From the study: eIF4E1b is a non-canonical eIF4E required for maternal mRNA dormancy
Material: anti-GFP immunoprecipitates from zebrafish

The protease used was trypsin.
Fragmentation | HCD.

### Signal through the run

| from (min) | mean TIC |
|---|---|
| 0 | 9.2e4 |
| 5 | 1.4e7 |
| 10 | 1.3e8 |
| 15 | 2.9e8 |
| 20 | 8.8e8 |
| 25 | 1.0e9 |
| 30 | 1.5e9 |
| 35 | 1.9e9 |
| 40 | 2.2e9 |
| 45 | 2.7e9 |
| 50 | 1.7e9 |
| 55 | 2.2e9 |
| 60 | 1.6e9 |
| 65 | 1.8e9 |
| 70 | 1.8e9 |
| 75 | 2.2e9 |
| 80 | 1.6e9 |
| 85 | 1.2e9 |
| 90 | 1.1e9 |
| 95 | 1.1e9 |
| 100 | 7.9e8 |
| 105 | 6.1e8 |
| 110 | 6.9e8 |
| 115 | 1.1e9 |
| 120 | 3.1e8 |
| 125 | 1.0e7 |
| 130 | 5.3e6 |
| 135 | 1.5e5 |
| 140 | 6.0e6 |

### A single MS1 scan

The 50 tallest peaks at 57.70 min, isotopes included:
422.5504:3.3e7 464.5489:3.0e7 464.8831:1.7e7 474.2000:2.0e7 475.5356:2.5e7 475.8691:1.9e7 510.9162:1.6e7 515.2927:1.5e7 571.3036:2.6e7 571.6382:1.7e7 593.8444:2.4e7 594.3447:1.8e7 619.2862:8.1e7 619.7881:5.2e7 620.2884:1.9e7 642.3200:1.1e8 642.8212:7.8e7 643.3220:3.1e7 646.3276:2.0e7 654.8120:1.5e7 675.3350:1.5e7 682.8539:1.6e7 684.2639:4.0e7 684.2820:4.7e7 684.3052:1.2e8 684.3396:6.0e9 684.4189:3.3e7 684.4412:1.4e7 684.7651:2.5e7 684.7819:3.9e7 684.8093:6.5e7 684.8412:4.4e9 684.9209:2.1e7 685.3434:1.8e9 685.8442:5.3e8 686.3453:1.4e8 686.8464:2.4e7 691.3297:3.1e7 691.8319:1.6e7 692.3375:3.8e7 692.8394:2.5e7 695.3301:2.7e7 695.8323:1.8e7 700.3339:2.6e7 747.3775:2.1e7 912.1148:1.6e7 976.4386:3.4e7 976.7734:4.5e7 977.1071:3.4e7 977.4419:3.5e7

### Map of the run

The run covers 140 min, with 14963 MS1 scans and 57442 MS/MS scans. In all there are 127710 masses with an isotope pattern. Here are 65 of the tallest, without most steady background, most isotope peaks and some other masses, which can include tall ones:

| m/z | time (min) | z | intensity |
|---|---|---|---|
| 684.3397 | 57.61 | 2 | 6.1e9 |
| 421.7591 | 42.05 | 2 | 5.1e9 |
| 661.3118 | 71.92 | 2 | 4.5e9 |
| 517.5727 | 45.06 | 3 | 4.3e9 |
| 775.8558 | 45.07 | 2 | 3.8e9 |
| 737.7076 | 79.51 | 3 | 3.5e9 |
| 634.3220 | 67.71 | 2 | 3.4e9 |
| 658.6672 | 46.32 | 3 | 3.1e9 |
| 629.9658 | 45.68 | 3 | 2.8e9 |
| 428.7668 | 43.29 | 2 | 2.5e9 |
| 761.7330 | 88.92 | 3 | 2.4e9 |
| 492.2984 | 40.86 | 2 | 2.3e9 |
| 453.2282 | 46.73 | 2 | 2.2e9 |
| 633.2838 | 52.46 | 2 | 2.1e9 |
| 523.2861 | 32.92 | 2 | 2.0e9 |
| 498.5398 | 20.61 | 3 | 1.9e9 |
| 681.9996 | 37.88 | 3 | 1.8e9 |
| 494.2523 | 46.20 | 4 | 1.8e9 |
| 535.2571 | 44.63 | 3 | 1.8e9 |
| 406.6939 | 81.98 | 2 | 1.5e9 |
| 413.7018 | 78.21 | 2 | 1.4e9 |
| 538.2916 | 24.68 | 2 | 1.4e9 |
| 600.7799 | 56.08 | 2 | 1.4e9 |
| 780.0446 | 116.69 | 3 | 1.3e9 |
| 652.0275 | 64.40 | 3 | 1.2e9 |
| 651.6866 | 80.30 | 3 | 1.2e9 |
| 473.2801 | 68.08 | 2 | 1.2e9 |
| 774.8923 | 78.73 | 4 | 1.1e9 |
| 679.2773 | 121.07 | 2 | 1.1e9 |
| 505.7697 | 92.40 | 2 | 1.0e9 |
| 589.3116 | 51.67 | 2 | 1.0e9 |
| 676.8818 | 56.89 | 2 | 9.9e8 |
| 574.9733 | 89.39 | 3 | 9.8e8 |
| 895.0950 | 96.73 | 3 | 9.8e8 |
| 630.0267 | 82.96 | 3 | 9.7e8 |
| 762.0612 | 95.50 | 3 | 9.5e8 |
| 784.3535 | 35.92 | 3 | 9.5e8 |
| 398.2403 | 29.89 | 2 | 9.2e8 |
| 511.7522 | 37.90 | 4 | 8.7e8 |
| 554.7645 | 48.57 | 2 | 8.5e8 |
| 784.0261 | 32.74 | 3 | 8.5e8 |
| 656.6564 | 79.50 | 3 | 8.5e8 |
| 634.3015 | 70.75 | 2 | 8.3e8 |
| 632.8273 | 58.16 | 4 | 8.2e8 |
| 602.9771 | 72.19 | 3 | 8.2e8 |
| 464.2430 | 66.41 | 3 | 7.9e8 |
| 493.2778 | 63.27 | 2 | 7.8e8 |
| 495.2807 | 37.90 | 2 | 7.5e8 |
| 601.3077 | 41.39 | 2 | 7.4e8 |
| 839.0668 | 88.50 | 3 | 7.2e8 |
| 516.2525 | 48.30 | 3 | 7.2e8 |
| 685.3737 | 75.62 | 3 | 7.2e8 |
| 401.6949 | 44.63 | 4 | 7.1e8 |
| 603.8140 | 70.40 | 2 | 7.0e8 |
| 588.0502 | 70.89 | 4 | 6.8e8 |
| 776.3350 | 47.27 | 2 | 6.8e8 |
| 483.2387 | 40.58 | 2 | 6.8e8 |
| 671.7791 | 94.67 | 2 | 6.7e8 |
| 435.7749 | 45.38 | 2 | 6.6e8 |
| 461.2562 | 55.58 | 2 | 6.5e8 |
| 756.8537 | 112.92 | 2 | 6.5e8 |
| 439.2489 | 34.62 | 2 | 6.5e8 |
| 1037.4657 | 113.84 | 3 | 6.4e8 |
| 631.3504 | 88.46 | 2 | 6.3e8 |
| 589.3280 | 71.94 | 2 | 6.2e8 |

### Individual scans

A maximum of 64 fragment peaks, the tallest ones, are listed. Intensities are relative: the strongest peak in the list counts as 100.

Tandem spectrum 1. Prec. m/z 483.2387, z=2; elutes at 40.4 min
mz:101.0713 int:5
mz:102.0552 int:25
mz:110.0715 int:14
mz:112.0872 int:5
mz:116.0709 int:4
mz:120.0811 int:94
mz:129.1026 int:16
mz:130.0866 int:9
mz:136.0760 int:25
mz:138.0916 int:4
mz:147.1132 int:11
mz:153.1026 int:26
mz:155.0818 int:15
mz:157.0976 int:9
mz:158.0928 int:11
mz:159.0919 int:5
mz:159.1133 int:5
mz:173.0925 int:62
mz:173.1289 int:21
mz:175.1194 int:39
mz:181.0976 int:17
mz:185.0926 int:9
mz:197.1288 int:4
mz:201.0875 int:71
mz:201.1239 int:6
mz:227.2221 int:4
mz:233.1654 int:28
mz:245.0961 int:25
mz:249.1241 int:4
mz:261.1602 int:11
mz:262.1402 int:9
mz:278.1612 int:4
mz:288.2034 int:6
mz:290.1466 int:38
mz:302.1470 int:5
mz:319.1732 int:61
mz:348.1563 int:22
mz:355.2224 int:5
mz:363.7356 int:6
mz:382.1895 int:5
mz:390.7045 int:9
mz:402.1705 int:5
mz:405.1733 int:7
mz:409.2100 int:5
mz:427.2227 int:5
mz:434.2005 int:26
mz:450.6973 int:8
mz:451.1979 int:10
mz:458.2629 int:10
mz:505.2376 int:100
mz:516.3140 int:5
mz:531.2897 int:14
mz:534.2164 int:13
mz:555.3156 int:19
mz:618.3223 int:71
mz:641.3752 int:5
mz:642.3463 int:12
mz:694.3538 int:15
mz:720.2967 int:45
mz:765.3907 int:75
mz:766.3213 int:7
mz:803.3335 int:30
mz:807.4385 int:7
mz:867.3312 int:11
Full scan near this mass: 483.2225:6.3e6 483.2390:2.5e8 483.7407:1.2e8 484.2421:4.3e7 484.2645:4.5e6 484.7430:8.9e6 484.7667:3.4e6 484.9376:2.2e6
Possible peptides:
#1 AEFLADSGR: 0.99
Source protein: Gap junction protein gamma 4a.1 isoform X1 (gjc4a.1, A0AC58JQ11)
Explained peaks: Imm-E = 102.0552, Imm-R-NH3 = 112.0872, Imm-F = 120.0811, y1-NH3+ = 158.0928, a2+ = 173.0925, y1+ = 175.1194, b2+ = 201.0875, int(FL-CO) = 233.1654, int(FL) = 261.1602, y3-NH3+ = 302.1470, y3+ = 319.1732, b3+ = 348.1563, y4+ = 434.2005, y5+ = 505.2376, y6+ = 618.3223, y7+ = 765.3907
Another precursor seems to contribute: RKVEQLYNELR, 3+, precursor 483.27. Ions: y2+ = 288.2034, y4+ = 531.2897, b5+ = 641.3752, y5+ = 694.3538, y6+ = 807.4385

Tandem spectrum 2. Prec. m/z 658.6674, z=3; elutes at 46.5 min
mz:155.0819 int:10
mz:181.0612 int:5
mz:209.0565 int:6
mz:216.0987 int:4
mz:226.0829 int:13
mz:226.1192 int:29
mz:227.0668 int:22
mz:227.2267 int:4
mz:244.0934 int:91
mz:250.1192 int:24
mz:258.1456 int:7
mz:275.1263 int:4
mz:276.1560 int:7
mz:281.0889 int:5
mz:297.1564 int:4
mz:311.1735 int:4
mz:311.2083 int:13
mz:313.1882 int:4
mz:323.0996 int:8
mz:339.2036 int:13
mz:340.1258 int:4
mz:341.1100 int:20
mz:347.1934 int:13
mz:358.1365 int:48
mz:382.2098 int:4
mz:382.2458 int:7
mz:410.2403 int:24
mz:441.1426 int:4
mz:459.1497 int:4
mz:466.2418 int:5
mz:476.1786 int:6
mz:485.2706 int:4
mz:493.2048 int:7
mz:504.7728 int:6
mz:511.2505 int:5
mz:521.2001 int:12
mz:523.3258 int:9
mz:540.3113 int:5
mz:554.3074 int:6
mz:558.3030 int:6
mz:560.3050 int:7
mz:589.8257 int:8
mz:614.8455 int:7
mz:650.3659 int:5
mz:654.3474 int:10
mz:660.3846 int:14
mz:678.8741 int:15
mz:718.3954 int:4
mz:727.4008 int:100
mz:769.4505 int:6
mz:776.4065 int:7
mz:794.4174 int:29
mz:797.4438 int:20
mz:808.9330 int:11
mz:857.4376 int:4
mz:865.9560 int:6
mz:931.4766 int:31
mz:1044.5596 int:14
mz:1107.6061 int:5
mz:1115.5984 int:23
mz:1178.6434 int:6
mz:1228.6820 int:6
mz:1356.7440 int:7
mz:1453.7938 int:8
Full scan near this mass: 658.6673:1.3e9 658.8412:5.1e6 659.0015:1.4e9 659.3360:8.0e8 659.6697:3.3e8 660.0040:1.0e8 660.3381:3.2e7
Possible peptides:
#1 DQNYPGAIAIHHPNVAEK: 0.99
Source protein: Protease 1 (P15636, Achromobacter lyticus), a common contaminant
Explained peaks: int(PG) = 155.0819, a2+ = 216.0987, b2-H2O+ = 226.0829, int(PGA) = 226.1192, b2-NH3+ = 227.0668, b2+ = 244.0934, y2-H2O+ = 258.1456, int(HH) = 275.1263, y2+ = 276.1560, int(PNV) = 311.1735, int(GAIA) = 313.1882, int(PGAI) = 339.2036, b3-H2O+ = 340.1258, b3-NH3+ = 341.1100, y3+ = 347.1934, b3+ = 358.1365, int(PNVA) = 382.2098, int(PGAIA) = 410.2403, y8++ = 466.2418, a4+ = 493.2048, int(PNVAE) = 511.2505, b4+ = 521.2001, int(PGAIAI) = 523.3258, y10++ = 558.3030, y5+ = 560.3050, y11++ = 614.8455, y12++ = 650.3659, y13++ = 678.8741, y14-H2O++ = 718.3954, y14++ = 727.4008, y7-H2O+ = 776.4065, y7+ = 794.4174, y15++ = 808.9330, y16-NH3++ = 857.4376, y16++ = 865.9560, y8+ = 931.4766, y9+ = 1044.5596, y10+ = 1115.5984, y11+ = 1228.6820, y13+ = 1356.7440, y14+ = 1453.7938

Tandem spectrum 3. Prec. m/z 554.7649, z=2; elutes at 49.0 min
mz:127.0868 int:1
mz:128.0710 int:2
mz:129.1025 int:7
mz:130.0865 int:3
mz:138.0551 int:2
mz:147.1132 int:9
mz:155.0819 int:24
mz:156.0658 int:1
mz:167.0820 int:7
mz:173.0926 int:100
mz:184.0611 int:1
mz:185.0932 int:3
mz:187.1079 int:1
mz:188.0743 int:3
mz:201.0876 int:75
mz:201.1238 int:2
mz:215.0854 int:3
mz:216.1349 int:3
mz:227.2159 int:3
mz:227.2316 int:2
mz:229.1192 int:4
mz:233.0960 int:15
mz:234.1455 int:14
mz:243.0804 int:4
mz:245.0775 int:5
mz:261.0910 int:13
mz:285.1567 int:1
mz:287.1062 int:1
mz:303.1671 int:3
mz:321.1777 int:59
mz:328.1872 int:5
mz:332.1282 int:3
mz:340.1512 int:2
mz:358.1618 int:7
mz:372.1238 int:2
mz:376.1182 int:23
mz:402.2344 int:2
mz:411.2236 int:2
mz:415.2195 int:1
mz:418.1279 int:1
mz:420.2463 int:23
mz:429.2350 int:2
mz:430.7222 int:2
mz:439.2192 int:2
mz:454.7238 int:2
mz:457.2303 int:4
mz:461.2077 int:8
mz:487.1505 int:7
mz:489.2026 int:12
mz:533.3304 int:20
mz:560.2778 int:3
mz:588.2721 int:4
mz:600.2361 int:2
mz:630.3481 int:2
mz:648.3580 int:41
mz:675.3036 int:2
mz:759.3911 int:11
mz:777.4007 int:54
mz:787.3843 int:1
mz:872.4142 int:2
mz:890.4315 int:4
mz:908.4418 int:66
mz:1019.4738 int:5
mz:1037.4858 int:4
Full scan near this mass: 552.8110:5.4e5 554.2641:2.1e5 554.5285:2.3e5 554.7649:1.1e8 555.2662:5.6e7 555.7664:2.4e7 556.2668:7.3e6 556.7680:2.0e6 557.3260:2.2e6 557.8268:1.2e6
Possible peptides:
#1 AEMEDLVSSK: 0.99
Source protein: Myosin-9 isoform X1 (myh9b, A0AC58J082)
Explained peaks: y1-H2O+ = 129.1025, y1-NH3+ = 130.0865, y1+ = 147.1132, a2+ = 173.0926, int(VS) = 187.1079, b2+ = 201.0876, int(DL-CO) = 201.1238, y2-H2O+ = 216.1349, int(DL) = 229.1192, int(EM-CO) = 233.0960, y2+ = 234.1455, int(EM-H2O) = 243.0804, int(ED) = 245.0775, int(EM) = 261.0910, y3-H2O+ = 303.1671, y3+ = 321.1777, int(DLV) = 328.1872, b3+ = 332.1282, int(EDL-H2O) = 340.1512, int(EDL) = 358.1618, int(MED) = 376.1182, y4-H2O+ = 402.2344, int(DLVS) = 415.2195, y4+ = 420.2463, y8++ = 454.7238, int(EDLV) = 457.2303, int(MEDL) = 489.2026, y5+ = 533.3304, y6-H2O+ = 630.3481, y6+ = 648.3580, y7-H2O+ = 759.3911, y7+ = 777.4007, y8-H2O+ = 890.4315, y8+ = 908.4418, y9-H2O+ = 1019.4738, y9+ = 1037.4858

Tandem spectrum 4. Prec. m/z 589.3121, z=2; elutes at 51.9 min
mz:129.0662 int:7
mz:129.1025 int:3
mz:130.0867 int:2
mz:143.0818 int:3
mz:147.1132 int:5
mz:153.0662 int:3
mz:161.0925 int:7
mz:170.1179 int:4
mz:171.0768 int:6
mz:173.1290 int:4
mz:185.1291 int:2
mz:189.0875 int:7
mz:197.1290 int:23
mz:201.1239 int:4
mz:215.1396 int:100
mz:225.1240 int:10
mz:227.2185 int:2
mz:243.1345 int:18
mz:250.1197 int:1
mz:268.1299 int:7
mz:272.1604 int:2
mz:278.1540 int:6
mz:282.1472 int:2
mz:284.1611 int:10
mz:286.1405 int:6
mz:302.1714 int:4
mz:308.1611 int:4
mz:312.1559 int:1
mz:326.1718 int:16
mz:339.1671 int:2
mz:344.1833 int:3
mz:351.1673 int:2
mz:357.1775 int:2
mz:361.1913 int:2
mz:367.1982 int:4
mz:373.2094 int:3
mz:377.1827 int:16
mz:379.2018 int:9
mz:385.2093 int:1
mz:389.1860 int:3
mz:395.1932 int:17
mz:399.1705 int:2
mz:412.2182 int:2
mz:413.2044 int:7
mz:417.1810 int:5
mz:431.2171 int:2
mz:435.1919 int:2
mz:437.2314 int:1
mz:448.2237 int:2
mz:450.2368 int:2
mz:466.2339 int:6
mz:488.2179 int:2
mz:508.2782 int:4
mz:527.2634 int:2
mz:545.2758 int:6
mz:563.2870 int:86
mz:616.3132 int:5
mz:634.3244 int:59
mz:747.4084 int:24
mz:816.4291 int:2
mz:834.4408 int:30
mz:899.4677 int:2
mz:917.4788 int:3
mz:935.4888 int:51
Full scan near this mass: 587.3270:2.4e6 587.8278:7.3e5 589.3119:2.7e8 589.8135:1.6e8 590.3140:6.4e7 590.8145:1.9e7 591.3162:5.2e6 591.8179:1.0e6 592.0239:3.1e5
Possible peptides:
#1 EITSLAPSTMK: 0.99
Source protein: Actin, cytoplasmic 1 (actba, Q7ZVI7) (or a close relative)
Explained peaks: y1-H2O+ = 129.1025, y1-NH3+ = 130.0867, y1+ = 147.1132, int(TS-CO) = 161.0925, int(TS-H2O) = 171.0768, int(SL-CO) = 173.1290, int(LA) = 185.1291, int(TS) = 189.0875, int(SL) = 201.1239, a2+ = 215.1396, b2-H2O+ = 225.1240, b2+ = 243.1345, int(PST-H2O) = 268.1299, int(SLA) = 272.1604, y2+ = 278.1540, y5++ = 282.1472, int(ITS-H2O) = 284.1611, int(PST) = 286.1405, int(ITS) = 302.1714, b3-H2O+ = 326.1718, b3+ = 344.1833, int(APST) = 357.1775, y3-H2O+ = 361.1913, int(TSLA) = 373.2094, y3+ = 379.2018, b4-H2O+ = 413.2044, int(PSTM) = 417.1810, b4+ = 431.2171, y4-H2O+ = 448.2237, y4+ = 466.2339, y5-H2O+ = 545.2758, y5+ = 563.2870, y6-H2O+ = 616.3132, y6+ = 634.3244, y7+ = 747.4084, y8-H2O+ = 816.4291, y8+ = 834.4408, y9-H2O+ = 917.4788, y9+ = 935.4888

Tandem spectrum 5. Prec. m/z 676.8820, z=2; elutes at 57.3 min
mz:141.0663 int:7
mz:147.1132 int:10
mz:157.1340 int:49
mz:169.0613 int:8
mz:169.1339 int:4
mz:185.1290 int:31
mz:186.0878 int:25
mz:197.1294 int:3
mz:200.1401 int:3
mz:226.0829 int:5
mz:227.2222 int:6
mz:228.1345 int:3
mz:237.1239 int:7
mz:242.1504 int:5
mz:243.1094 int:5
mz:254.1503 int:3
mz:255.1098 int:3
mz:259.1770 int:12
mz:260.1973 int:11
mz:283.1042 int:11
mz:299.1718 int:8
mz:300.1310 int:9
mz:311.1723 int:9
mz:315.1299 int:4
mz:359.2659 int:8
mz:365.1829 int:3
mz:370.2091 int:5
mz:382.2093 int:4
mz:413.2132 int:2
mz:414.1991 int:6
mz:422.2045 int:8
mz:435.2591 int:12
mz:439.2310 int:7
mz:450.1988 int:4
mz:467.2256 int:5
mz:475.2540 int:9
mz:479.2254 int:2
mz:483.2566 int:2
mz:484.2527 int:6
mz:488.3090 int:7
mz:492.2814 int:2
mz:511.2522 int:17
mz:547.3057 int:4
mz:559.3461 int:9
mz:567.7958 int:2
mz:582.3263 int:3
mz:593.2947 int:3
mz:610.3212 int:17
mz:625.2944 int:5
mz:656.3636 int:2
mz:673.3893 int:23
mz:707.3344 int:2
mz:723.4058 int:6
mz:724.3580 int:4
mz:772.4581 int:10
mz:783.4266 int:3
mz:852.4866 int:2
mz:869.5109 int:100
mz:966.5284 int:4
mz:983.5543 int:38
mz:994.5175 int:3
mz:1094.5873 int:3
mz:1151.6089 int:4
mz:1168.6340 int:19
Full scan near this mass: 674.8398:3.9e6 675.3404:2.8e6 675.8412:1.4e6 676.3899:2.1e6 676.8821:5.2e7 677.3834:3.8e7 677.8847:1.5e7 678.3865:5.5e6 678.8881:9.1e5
Possible peptides:
#1 ALGQNPVNAEVLK: 0.99
Source protein: Uncharacterized protein isoform X4 (hm:zehn1575, A0A8M6Z3P2)
Explained peaks: y1+ = 147.1132, a2+ = 157.1340, int(PV-CO) = 169.1339, b2+ = 185.1290, int(GQ) = 186.0878, int(PV) = 197.1294, b3+ = 242.1504, int(QN) = 243.1094, y2+ = 260.1973, int(LGQ) = 299.1718, int(GQN) = 300.1310, int(NPV) = 311.1723, int(NAE) = 315.1299, y3+ = 359.2659, b4+ = 370.2091, int(PVNA) = 382.2093, int(LGQN) = 413.2132, int(VNAE) = 414.1991, y8++ = 435.2591, int(QNPV) = 439.2310, b5-NH3+ = 467.2256, b5+ = 484.2527, y4+ = 488.3090, y9++ = 492.2814, int(PVNAE) = 511.2522, y10-H2O++ = 547.3057, y5+ = 559.3461, int(PVNAEV) = 610.3212, y6-NH3+ = 656.3636, y6+ = 673.3893, y7+ = 772.4581, y8-NH3+ = 852.4866, y8+ = 869.5109, y9-NH3+ = 966.5284, y9+ = 983.5543, y10-NH3+ = 1094.5873, y11-NH3+ = 1151.6089, y11+ = 1168.6340

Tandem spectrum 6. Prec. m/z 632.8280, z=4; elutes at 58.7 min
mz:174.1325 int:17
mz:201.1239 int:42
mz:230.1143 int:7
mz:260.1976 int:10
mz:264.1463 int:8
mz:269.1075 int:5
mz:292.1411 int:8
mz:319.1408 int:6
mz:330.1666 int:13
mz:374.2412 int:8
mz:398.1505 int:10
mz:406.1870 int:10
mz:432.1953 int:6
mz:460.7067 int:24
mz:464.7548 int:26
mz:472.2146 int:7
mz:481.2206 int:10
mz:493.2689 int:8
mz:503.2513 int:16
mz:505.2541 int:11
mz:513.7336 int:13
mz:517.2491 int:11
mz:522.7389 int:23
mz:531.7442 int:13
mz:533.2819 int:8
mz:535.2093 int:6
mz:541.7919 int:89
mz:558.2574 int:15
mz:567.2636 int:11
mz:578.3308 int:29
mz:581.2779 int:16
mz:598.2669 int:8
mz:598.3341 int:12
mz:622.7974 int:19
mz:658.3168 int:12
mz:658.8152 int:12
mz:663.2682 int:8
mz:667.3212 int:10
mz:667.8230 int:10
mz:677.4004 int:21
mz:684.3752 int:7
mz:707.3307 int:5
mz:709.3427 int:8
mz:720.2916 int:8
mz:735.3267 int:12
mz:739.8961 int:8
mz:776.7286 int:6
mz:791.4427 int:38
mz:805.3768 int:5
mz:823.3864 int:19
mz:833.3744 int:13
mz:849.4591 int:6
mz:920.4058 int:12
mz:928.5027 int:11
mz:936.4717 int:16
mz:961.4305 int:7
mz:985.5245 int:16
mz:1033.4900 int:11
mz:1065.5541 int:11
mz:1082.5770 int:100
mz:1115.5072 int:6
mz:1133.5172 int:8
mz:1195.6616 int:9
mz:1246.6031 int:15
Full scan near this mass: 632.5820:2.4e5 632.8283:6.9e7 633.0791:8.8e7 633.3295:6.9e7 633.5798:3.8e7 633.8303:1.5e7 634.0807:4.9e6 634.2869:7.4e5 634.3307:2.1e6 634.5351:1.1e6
Possible peptides:
#1 SIEMHHQGLQTALPGHNVGFNIK: 0.99
Source protein: Elongation factor 1-alpha (eef1a1l3, Q7ZWA1)
Explained peaks: b2+ = 201.1239, int(QT) = 230.1143, y2+ = 260.1976, int(MH) = 269.1075, int(PGH) = 292.1411, int(GFN) = 319.1408, b3+ = 330.1666, y3+ = 374.2412, int(EMH) = 398.1505, int(PGHN) = 406.1870, b7++ = 432.1953, b8++ = 460.7067, y8++ = 464.7548, y9++ = 493.2689, int(PGHNV) = 505.2541, b9++ = 517.2491, y10-NH3++ = 533.2819, int(EMHH) = 535.2093, y10++ = 541.7919, y5+ = 578.3308, b10++ = 581.2779, b5+ = 598.2669, y11++ = 598.3341, b11-H2O++ = 622.7974, b12-H2O++ = 658.3168, b12-H2O++ iso1 = 658.8152, b12++ = 667.3212, b12++ iso1 = 667.8230, y6+ = 677.4004, y13++ = 684.3752, a6+ = 707.3307, b6+ = 735.3267, y14-NH3++ = 739.8961, y21+++ = 776.7286, y7+ = 791.4427, b8+ = 920.4058, y8+ = 928.5027, y9+ = 985.5245, b9+ = 1033.4900, y10-NH3+ = 1065.5541, y10+ = 1082.5770, y11+ = 1195.6616

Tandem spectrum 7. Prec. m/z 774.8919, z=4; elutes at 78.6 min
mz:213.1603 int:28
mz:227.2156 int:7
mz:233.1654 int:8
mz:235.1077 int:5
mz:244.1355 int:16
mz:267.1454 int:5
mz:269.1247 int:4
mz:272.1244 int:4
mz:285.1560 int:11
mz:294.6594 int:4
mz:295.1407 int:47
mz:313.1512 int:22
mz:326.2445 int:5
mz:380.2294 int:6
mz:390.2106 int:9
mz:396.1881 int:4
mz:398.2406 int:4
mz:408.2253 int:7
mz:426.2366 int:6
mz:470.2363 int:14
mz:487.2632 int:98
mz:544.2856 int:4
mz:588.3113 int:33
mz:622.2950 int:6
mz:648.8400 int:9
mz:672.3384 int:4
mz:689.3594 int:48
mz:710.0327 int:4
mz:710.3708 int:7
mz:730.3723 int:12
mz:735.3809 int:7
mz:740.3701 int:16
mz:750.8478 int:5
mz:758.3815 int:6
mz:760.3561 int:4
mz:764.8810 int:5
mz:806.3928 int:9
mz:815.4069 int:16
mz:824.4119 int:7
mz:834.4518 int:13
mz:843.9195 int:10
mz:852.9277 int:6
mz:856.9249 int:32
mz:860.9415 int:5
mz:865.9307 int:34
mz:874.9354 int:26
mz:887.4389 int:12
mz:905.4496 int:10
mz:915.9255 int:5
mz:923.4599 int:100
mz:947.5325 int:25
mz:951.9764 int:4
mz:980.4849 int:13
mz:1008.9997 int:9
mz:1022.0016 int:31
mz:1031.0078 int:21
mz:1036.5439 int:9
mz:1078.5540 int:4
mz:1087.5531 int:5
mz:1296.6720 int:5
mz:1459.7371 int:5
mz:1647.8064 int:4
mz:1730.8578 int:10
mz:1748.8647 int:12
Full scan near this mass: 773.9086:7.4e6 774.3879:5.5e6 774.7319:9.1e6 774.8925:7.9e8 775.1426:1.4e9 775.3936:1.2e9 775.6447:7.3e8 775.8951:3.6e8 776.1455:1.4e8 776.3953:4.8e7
Possible peptides:
#1 VILNDAAHLPHDYSTTPGGTLFSTTPGGTR: 0.99
Source protein: Eukaryotic translation initiation factor 4E-binding protein 1 (eif4ebp1, Q6PFS8)
Explained peaks: b2+ = 213.1603, int(FS) = 235.1077, y5++ = 244.1355, y6++ = 294.6594, int(TPGG) = 313.1512, b3+ = 326.2445, y4+ = 390.2106, int(PGGTL) = 426.2366, y5-NH3+ = 470.2363, y5+ = 487.2632, y6+ = 588.3113, b12++ = 648.8400, y7-NH3+ = 672.3384, y7+ = 689.3594, b13++ = 730.3723, y8-H2O+ = 758.3815, b14-H2O++ = 764.8810, b15-H2O++ = 815.4069, b15++ = 824.4119, b8+ = 834.4518, b16-H2O++ = 865.9307, b16++ = 874.9354, y9-H2O+ = 905.4496, y9+ = 923.4599, b9+ = 947.5325, b18++ = 951.9764, b19++ = 980.4849, b20-H2O++ = 1022.0016, b20++ = 1031.0078, y10+ = 1036.5439, b21-H2O++ = 1078.5540, b21++ = 1087.5531, b12+ = 1296.6720, b13+ = 1459.7371, b15+ = 1647.8064, b16-H2O+ = 1730.8578, b16+ = 1748.8647

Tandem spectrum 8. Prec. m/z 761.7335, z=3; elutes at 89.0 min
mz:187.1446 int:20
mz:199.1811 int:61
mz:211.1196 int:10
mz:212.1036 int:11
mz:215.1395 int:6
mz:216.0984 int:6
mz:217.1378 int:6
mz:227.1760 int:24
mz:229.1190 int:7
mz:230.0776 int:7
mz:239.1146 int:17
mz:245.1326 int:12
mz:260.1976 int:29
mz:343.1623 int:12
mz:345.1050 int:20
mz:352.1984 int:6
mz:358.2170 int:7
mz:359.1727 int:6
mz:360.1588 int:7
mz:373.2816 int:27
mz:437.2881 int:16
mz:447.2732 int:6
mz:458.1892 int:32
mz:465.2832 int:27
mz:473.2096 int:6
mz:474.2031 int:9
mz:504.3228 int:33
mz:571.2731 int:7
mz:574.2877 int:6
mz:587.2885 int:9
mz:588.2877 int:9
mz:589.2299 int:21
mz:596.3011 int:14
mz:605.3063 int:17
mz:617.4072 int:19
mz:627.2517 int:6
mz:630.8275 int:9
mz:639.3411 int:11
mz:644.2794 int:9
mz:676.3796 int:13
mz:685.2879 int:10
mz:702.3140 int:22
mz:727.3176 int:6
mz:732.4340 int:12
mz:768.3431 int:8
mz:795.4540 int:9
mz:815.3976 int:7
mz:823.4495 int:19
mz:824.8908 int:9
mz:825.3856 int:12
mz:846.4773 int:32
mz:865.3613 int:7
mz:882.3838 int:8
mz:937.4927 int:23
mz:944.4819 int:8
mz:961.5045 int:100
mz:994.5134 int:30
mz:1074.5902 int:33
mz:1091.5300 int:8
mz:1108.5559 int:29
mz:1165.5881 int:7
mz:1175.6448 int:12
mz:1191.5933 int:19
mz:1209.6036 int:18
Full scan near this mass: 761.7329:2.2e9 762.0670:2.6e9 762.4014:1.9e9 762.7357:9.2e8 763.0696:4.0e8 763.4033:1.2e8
Possible peptides:
#1 IITHPNFNGNTLDNDIMLIK: 0.99
Source protein: Trypsin (P00761, Sus scrofa), a common contaminant
Explained peaks: y3++ = 187.1446, a2+ = 199.1811, int(TH-CO) = 211.1196, int(PN) = 212.1036, int(IT) = 215.1395, int(NT) = 216.0984, int(IM-CO) = 217.1378, b2+ = 227.1760, int(LD) = 229.1190, int(DN) = 230.0776, int(TH) = 239.1146, int(IM) = 245.1326, y2+ = 260.1976, int(LDN) = 343.1623, int(DND) = 345.1050, int(ITH) = 352.1984, int(IML) = 358.2170, int(PNF) = 359.1727, int(DIM) = 360.1588, y3+ = 373.2816, a4+ = 437.2881, b4-H2O+ = 447.2732, int(LDND) = 458.1892, b4+ = 465.2832, int(NDIM) = 474.2031, y4+ = 504.3228, b11-H2O++ = 596.3011, b11++ = 605.3063, y5+ = 617.4072, int(PNFNGN) = 644.2794, b6+ = 676.3796, y6+ = 732.4340, a7+ = 795.4540, b7+ = 823.4495, b15-H2O++ = 824.8908, b15-NH3++ = 825.3856, y7+ = 846.4773, b8+ = 937.4927, y8-NH3+ = 944.4819, y8+ = 961.5045, b9+ = 994.5134, y9+ = 1074.5902, b10-NH3+ = 1091.5300, b10+ = 1108.5559, y10+ = 1175.6448, b11-H2O+ = 1191.5933, b11+ = 1209.6036

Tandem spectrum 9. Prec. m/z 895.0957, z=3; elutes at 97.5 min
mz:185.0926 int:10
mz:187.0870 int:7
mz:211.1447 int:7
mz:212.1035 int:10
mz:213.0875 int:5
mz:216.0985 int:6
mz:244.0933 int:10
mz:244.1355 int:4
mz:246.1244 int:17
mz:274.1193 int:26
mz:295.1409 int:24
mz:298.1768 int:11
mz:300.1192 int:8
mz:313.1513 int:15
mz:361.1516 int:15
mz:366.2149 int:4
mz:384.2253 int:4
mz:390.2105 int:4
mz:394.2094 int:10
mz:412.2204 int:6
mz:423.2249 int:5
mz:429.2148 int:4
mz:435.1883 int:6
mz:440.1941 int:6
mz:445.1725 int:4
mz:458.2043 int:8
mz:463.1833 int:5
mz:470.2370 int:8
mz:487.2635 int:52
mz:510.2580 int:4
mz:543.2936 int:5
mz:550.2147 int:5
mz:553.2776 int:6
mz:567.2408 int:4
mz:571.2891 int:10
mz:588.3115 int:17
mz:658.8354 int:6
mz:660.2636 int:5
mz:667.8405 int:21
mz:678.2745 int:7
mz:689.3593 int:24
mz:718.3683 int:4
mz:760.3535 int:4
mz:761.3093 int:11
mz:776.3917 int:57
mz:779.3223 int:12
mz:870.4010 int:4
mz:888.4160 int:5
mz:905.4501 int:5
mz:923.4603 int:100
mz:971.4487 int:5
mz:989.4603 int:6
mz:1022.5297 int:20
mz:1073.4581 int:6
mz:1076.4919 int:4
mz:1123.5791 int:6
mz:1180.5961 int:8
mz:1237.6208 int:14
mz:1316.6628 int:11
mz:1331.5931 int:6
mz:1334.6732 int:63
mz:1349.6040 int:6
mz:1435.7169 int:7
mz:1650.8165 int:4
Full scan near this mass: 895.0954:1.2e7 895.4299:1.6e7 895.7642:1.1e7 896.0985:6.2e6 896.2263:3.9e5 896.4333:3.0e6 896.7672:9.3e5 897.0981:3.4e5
Possible peptides:
#1 SWSPLPDSYSQTPGGTVFSTTPGGTR: 0.99
Source protein: Eukaryotic translation initiation factor 4E-binding protein 3 (eif4ebp3, Q5U3D2)
Explained peaks: int(SP) = 185.0926, int(PL) = 211.1447, int(PGG) = 212.1035, int(PD) = 213.0875, int(SQ) = 216.0985, y5++ = 244.1355, a2+ = 246.1244, b2+ = 274.1193, int(SPL) = 298.1768, int(PDS) = 300.1192, int(TPGG) = 313.1513, b3+ = 361.1516, y4+ = 390.2105, int(PGGTV) = 412.2204, int(PLPD) = 423.2249, b4-H2O+ = 440.1941, b4+ = 458.2043, int(PDSY) = 463.1833, y5-NH3+ = 470.2370, y5+ = 487.2635, int(PLPDS) = 510.2580, a5+ = 543.2936, int(PDSYS) = 550.2147, b5-H2O+ = 553.2776, b5+ = 571.2891, y6+ = 588.3115, y14-H2O++ = 658.8354, y14++ = 667.8405, int(PDSYSQ) = 678.2745, y7+ = 689.3593, y15++ = 718.3683, y8+ = 776.3917, b8+ = 870.4010, y9-H2O+ = 905.4501, y9+ = 923.4603, y10+ = 1022.5297, y11+ = 1123.5791, y12+ = 1180.5961, y13+ = 1237.6208, y14-H2O+ = 1316.6628, b12-H2O+ = 1331.5931, y14+ = 1334.6732, b12+ = 1349.6040, y15+ = 1435.7169, y17+ = 1650.8165

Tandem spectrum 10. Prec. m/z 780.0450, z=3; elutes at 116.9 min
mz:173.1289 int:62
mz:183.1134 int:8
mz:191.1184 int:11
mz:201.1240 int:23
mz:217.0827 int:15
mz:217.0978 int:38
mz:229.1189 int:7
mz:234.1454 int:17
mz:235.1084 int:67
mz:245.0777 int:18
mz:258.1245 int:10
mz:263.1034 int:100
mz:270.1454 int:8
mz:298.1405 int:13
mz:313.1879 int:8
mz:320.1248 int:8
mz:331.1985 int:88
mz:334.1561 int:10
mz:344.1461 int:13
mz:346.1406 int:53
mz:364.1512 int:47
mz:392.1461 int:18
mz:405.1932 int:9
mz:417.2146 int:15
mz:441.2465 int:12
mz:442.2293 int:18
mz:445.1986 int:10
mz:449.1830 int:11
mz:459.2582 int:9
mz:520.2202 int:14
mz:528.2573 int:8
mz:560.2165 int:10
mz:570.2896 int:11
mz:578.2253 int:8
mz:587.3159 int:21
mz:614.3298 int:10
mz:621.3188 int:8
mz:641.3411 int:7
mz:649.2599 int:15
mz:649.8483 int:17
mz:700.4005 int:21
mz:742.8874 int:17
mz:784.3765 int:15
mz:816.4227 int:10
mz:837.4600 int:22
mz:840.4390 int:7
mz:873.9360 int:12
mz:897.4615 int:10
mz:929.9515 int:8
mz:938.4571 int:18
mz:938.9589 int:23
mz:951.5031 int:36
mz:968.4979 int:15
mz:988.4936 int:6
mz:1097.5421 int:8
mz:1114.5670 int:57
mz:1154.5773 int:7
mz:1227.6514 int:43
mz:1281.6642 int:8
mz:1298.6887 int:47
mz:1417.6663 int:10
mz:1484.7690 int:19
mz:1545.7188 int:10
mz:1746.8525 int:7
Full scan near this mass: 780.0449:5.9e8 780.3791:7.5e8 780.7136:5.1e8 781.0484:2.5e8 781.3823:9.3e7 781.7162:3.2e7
Possible peptides:
#1 FDTVEDFWALYNHIQQPSK: 0.99
Source protein: Eukaryotic translation initiation factor 4E family member 1c isoform X1 (eif4e1c, A0AC58H109)
Explained peaks: int(TV-CO) = 173.1289, int(TV-H2O) = 183.1134, int(TV) = 201.1240, int(DT) = 217.0827, int(VE) = 229.1189, y2+ = 234.1454, a2+ = 235.1084, int(ED) = 245.0777, int(WA) = 258.1245, b2+ = 263.1034, y3-H2O+ = 313.1879, y3+ = 331.1985, int(FW) = 334.1561, int(VED) = 344.1461, b3-H2O+ = 346.1406, b3+ = 364.1512, int(EDF) = 392.1461, int(FWA) = 405.1932, y4-H2O+ = 441.2465, y4-NH3+ = 442.2293, int(DFW) = 449.1830, y4+ = 459.2582, int(DFWA) = 520.2202, int(LYNH) = 528.2573, y5-NH3+ = 570.2896, int(EDFW) = 578.2253, y5+ = 587.3159, y10++ = 614.3298, y11-NH3++ = 641.3411, y11++ = 649.8483, y6+ = 700.4005, y12++ = 742.8874, y13++ = 816.4227, y7+ = 837.4600, y14++ = 873.9360, y15-NH3++ = 929.9515, y15++ = 938.4571, y15++ iso1 = 938.9589, y8+ = 951.5031, y9-NH3+ = 1097.5421, y9+ = 1114.5670, y10+ = 1227.6514, y11-NH3+ = 1281.6642, y11+ = 1298.6887, y12+ = 1484.7690, y14+ = 1746.8525

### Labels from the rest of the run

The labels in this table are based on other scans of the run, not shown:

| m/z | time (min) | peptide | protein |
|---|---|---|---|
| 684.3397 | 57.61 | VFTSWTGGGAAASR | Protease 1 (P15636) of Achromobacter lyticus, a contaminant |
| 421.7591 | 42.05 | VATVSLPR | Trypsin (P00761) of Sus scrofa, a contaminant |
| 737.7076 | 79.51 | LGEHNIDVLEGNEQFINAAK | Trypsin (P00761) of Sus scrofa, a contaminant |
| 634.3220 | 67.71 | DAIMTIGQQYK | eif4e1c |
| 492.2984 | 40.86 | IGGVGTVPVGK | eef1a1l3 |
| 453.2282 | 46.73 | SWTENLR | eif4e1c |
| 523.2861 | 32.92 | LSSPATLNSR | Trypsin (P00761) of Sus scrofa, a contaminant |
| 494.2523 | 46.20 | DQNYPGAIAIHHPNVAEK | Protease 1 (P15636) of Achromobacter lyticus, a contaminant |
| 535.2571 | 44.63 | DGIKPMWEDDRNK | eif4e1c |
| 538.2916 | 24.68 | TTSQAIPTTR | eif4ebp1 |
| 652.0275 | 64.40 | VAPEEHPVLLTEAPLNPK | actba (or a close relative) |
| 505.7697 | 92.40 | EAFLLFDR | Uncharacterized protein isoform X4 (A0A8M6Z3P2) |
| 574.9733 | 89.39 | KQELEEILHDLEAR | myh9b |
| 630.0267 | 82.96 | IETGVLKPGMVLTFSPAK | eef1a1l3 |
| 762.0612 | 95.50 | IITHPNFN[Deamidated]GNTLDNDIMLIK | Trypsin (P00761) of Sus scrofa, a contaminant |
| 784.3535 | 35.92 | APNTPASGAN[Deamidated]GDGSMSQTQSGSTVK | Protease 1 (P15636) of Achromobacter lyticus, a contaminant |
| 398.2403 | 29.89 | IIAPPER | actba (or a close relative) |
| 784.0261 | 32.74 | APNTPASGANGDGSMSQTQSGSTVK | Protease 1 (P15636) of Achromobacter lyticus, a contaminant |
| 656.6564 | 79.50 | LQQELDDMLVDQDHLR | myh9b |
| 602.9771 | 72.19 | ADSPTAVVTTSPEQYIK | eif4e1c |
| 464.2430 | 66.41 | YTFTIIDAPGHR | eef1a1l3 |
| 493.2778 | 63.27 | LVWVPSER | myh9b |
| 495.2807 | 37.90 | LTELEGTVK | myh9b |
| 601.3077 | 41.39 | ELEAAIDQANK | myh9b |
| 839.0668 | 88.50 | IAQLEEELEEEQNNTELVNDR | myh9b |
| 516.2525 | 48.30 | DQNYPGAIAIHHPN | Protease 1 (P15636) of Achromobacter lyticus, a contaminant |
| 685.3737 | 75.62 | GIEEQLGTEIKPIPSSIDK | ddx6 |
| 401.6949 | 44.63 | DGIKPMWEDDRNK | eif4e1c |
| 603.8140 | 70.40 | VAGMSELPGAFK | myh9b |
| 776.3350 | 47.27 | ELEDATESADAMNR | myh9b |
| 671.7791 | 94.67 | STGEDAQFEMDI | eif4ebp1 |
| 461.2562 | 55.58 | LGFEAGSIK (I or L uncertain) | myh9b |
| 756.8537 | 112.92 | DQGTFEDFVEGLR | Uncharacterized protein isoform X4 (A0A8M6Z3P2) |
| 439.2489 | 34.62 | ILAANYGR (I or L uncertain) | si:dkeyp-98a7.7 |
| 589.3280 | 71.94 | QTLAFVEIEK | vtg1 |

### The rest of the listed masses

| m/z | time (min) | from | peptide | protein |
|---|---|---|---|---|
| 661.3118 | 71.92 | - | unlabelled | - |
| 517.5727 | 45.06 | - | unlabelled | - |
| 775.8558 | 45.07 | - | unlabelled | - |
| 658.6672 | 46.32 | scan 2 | DQNYPGAIAIHHPNVAEK | Protease 1 (P15636) of Achromobacter lyticus, a contaminant |
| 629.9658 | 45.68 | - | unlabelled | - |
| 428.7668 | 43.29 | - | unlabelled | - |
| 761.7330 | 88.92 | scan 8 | IITHPNFNGNTLDNDIMLIK | Trypsin (P00761) of Sus scrofa, a contaminant |
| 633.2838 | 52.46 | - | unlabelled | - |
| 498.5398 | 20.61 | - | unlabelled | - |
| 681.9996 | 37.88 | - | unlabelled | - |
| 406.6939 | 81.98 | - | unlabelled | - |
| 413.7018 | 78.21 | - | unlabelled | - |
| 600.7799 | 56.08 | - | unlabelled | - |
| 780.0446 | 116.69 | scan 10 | FDTVEDFWALYNHIQQPSK | eif4e1c |
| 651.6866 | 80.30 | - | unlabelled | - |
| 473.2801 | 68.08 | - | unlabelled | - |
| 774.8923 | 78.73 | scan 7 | VILNDAAHLPHDYSTTPGGTLFSTTPGGTR | eif4ebp1 |
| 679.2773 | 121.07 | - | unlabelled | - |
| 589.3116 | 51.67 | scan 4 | EITSLAPSTMK | actba (or a close relative) |
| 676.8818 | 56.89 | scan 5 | ALGQNPVNAEVLK | Uncharacterized protein isoform X4 (A0A8M6Z3P2) |
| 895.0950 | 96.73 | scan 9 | SWSPLPDSYSQTPGGTVFSTTPGGTR | eif4ebp3 |
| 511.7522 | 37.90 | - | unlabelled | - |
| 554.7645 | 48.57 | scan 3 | AEMEDLVSSK | myh9b |
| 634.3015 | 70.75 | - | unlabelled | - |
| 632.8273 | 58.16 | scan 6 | SIEMHHQGLQTALPGHNVGFNIK | eef1a1l3 |
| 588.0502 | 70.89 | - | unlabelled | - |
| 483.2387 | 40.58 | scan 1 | AEFLADSGR | gjc4a.1 |
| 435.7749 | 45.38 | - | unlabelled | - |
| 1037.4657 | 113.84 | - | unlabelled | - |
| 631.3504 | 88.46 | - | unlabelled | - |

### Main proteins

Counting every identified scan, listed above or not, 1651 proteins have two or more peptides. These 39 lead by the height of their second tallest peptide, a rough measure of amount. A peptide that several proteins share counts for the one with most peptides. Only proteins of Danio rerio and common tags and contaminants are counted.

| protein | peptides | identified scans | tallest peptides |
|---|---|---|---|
| Trypsin (P00761, Sus scrofa), a common contaminant | 43 | 340 | 5.1e9 3.5e9 2.4e9 |
| Protease 1 (P15636, Achromobacter lyticus), a common contaminant | 66 | 831 | 6.1e9 3.1e9 2.9e9 |
| Eukaryotic translation initiation factor 4E family member 1c isoform X1 (eif4e1c, A0AC58H109) | 66 | 623 | 3.4e9 2.2e9 1.8e9 |
| Elongation factor 1-alpha (eef1a1l3, Q7ZWA1) | 124 | 674 | 2.3e9 1.9e9 1.4e9 |
| Eukaryotic translation initiation factor 4E-binding protein 1 (eif4ebp1, Q6PFS8) | 49 | 219 | 1.4e9 1.1e9 6.7e8 |
| Actin, cytoplasmic 1 (actba, Q7ZVI7) | 89 | 486 | 1.2e9 1.0e9 9.2e8 |
| Uncharacterized protein isoform X4 (hm:zehn1575, A0A8M6Z3P2) | 27 | 263 | 1.0e9 9.9e8 6.5e8 |
| Myosin-9 isoform X1 (myh9b, A0AC58J082) | 348 | 2001 | 9.8e8 9.7e8 8.5e8 |
| Vitellogenin 1 (vtg1, Q1LWN2) | 334 | 1000 | 6.2e8 6.1e8 4.9e8 |
| Myosin-11a isoform X1 (myh11a, A0A8M9QFE6) | 198 | 1016 | 5.6e8 3.9e8 3.8e8 |
| Uncharacterized protein isoform X1 (myl9a, A0AC58IJP4) | 58 | 273 | 5.9e8 3.7e8 2.6e8 |
| Histone cluster 1 H2A family member 4 (hist1h2a4, A0AC58IZF0) | 24 | 69 | 5.4e8 3.0e8 2.8e8 |
| Eukaryotic translation initiation factor 4 gamma 1a isoform X1 (eif4g1a, A0A8M3B020) | 152 | 466 | 3.5e8 2.9e8 2.9e8 |
| Zgc:55673 protein (lsm14b, A8E580) | 77 | 210 | 5.3e8 2.8e8 2.7e8 |
| Probable ATP-dependent RNA helicase DDX6 (ddx6, A0AC58HUN9) | 76 | 253 | 7.2e8 2.6e8 2.3e8 |
| Elongation factor 1-alpha (eef1a, Q92005) | 35 | 168 | 5.6e8 2.6e8 2.2e8 |
| Histone H4 (LOC141381029, A0AC58IZ17) | 19 | 49 | 4.3e8 2.4e8 2.0e8 |
| Polyadenylate-binding protein 1-like isoform X1 (pabpc1l, A0AC58G6B4) | 55 | 129 | 2.5e8 2.2e8 2.2e8 |
| L-rhamnose-binding lectin ELEL-1-like (si:dkeyp-98a7.7, A0AC58IHW5) | 22 | 62 | 6.5e8 2.1e8 1.0e8 |
| Eukaryotic translation initiation factor 4E-binding protein 3-like (eif4ebp3l, Q98TT6) | 7 | 122 | 6.1e8 2.0e8 4.7e6 |
| Zygote arrest protein 1 (zar1, Q7T3T8) | 41 | 115 | 2.5e8 1.9e8 1.6e8 |
| Histone H3.2 (zgc:113984, Q4QRF4) | 12 | 36 | 1.8e8 1.5e8 7.8e7 |
| ATP synthase subunit alpha (atp5fa1, Q08BA1) | 32 | 68 | 1.4e8 1.3e8 1.1e8 |
| Uncharacterized protein isoform X1 (si:ch211-226h8.14, A0AC58IF52) | 19 | 56 | 1.6e8 1.3e8 2.9e7 |
| Eukaryotic translation initiation factor 4E-binding protein 2 (eif4ebp2, Q6NYL2) | 14 | 53 | 3.6e8 1.3e8 9.0e7 |
| Dynein light chain (dynll2a, Q7SZP6) | 10 | 47 | 2.5e8 1.3e8 2.4e7 |
| Myosin-9a isoform X1 (myh9a, A0A8M2BD16) | 123 | 431 | 1.3e8 1.2e8 1.1e8 |
| Eukaryotic translation initiation factor 4E-binding protein 3 (eif4ebp3, Q5U3D2) | 24 | 100 | 9.8e8 1.2e8 4.7e7 |
| 60S ribosomal protein L7a (rpl7a, Q6PBZ1) | 18 | 41 | 1.3e8 1.2e8 4.5e7 |
| Eukaryotic translation initiation factor 4E transporter isoform X1 (eif4enif1, A0AC58JRD3) | 70 | 170 | 1.2e8 1.1e8 1.0e8 |
| Tubulin beta chain (tubb4b, Q6P5M9) | 39 | 105 | 1.1e8 1.1e8 8.6e7 |
| Small ribosomal subunit protein eS4 (rps4x, Q642H9) | 24 | 59 | 1.7e8 1.1e8 1.0e8 |
| Small ribosomal subunit protein eS19 (rps19, A0A0R4IJ49) | 12 | 17 | 1.2e8 1.1e8 4.1e7 |
| Myosin-10 isoform X1 (myh10, A0A8M3BA62) | 123 | 339 | 1.1e8 1.0e8 9.9e7 |
| Large ribosomal subunit protein uL22 (rpl17, Q7T1K0) | 19 | 47 | 1.1e8 9.8e7 7.3e7 |
| Large ribosomal subunit protein uL29 (rpl35, Q8JHJ1) | 8 | 24 | 9.0e7 8.9e7 4.7e7 |
| Large ribosomal subunit protein P2 (rplp2b, A7E2K4) | 7 | 17 | 9.9e7 8.9e7 2.8e7 |
| Small ribosomal subunit protein uS17 (rps11, Q7ZV05) | 12 | 28 | 1.2e8 8.8e7 3.8e7 |
| Cytoplasmic polyadenylation element-binding protein 1 (cpeb1, Q9YGX5) | 45 | 115 | 1.1e8 8.4e7 6.5e7 |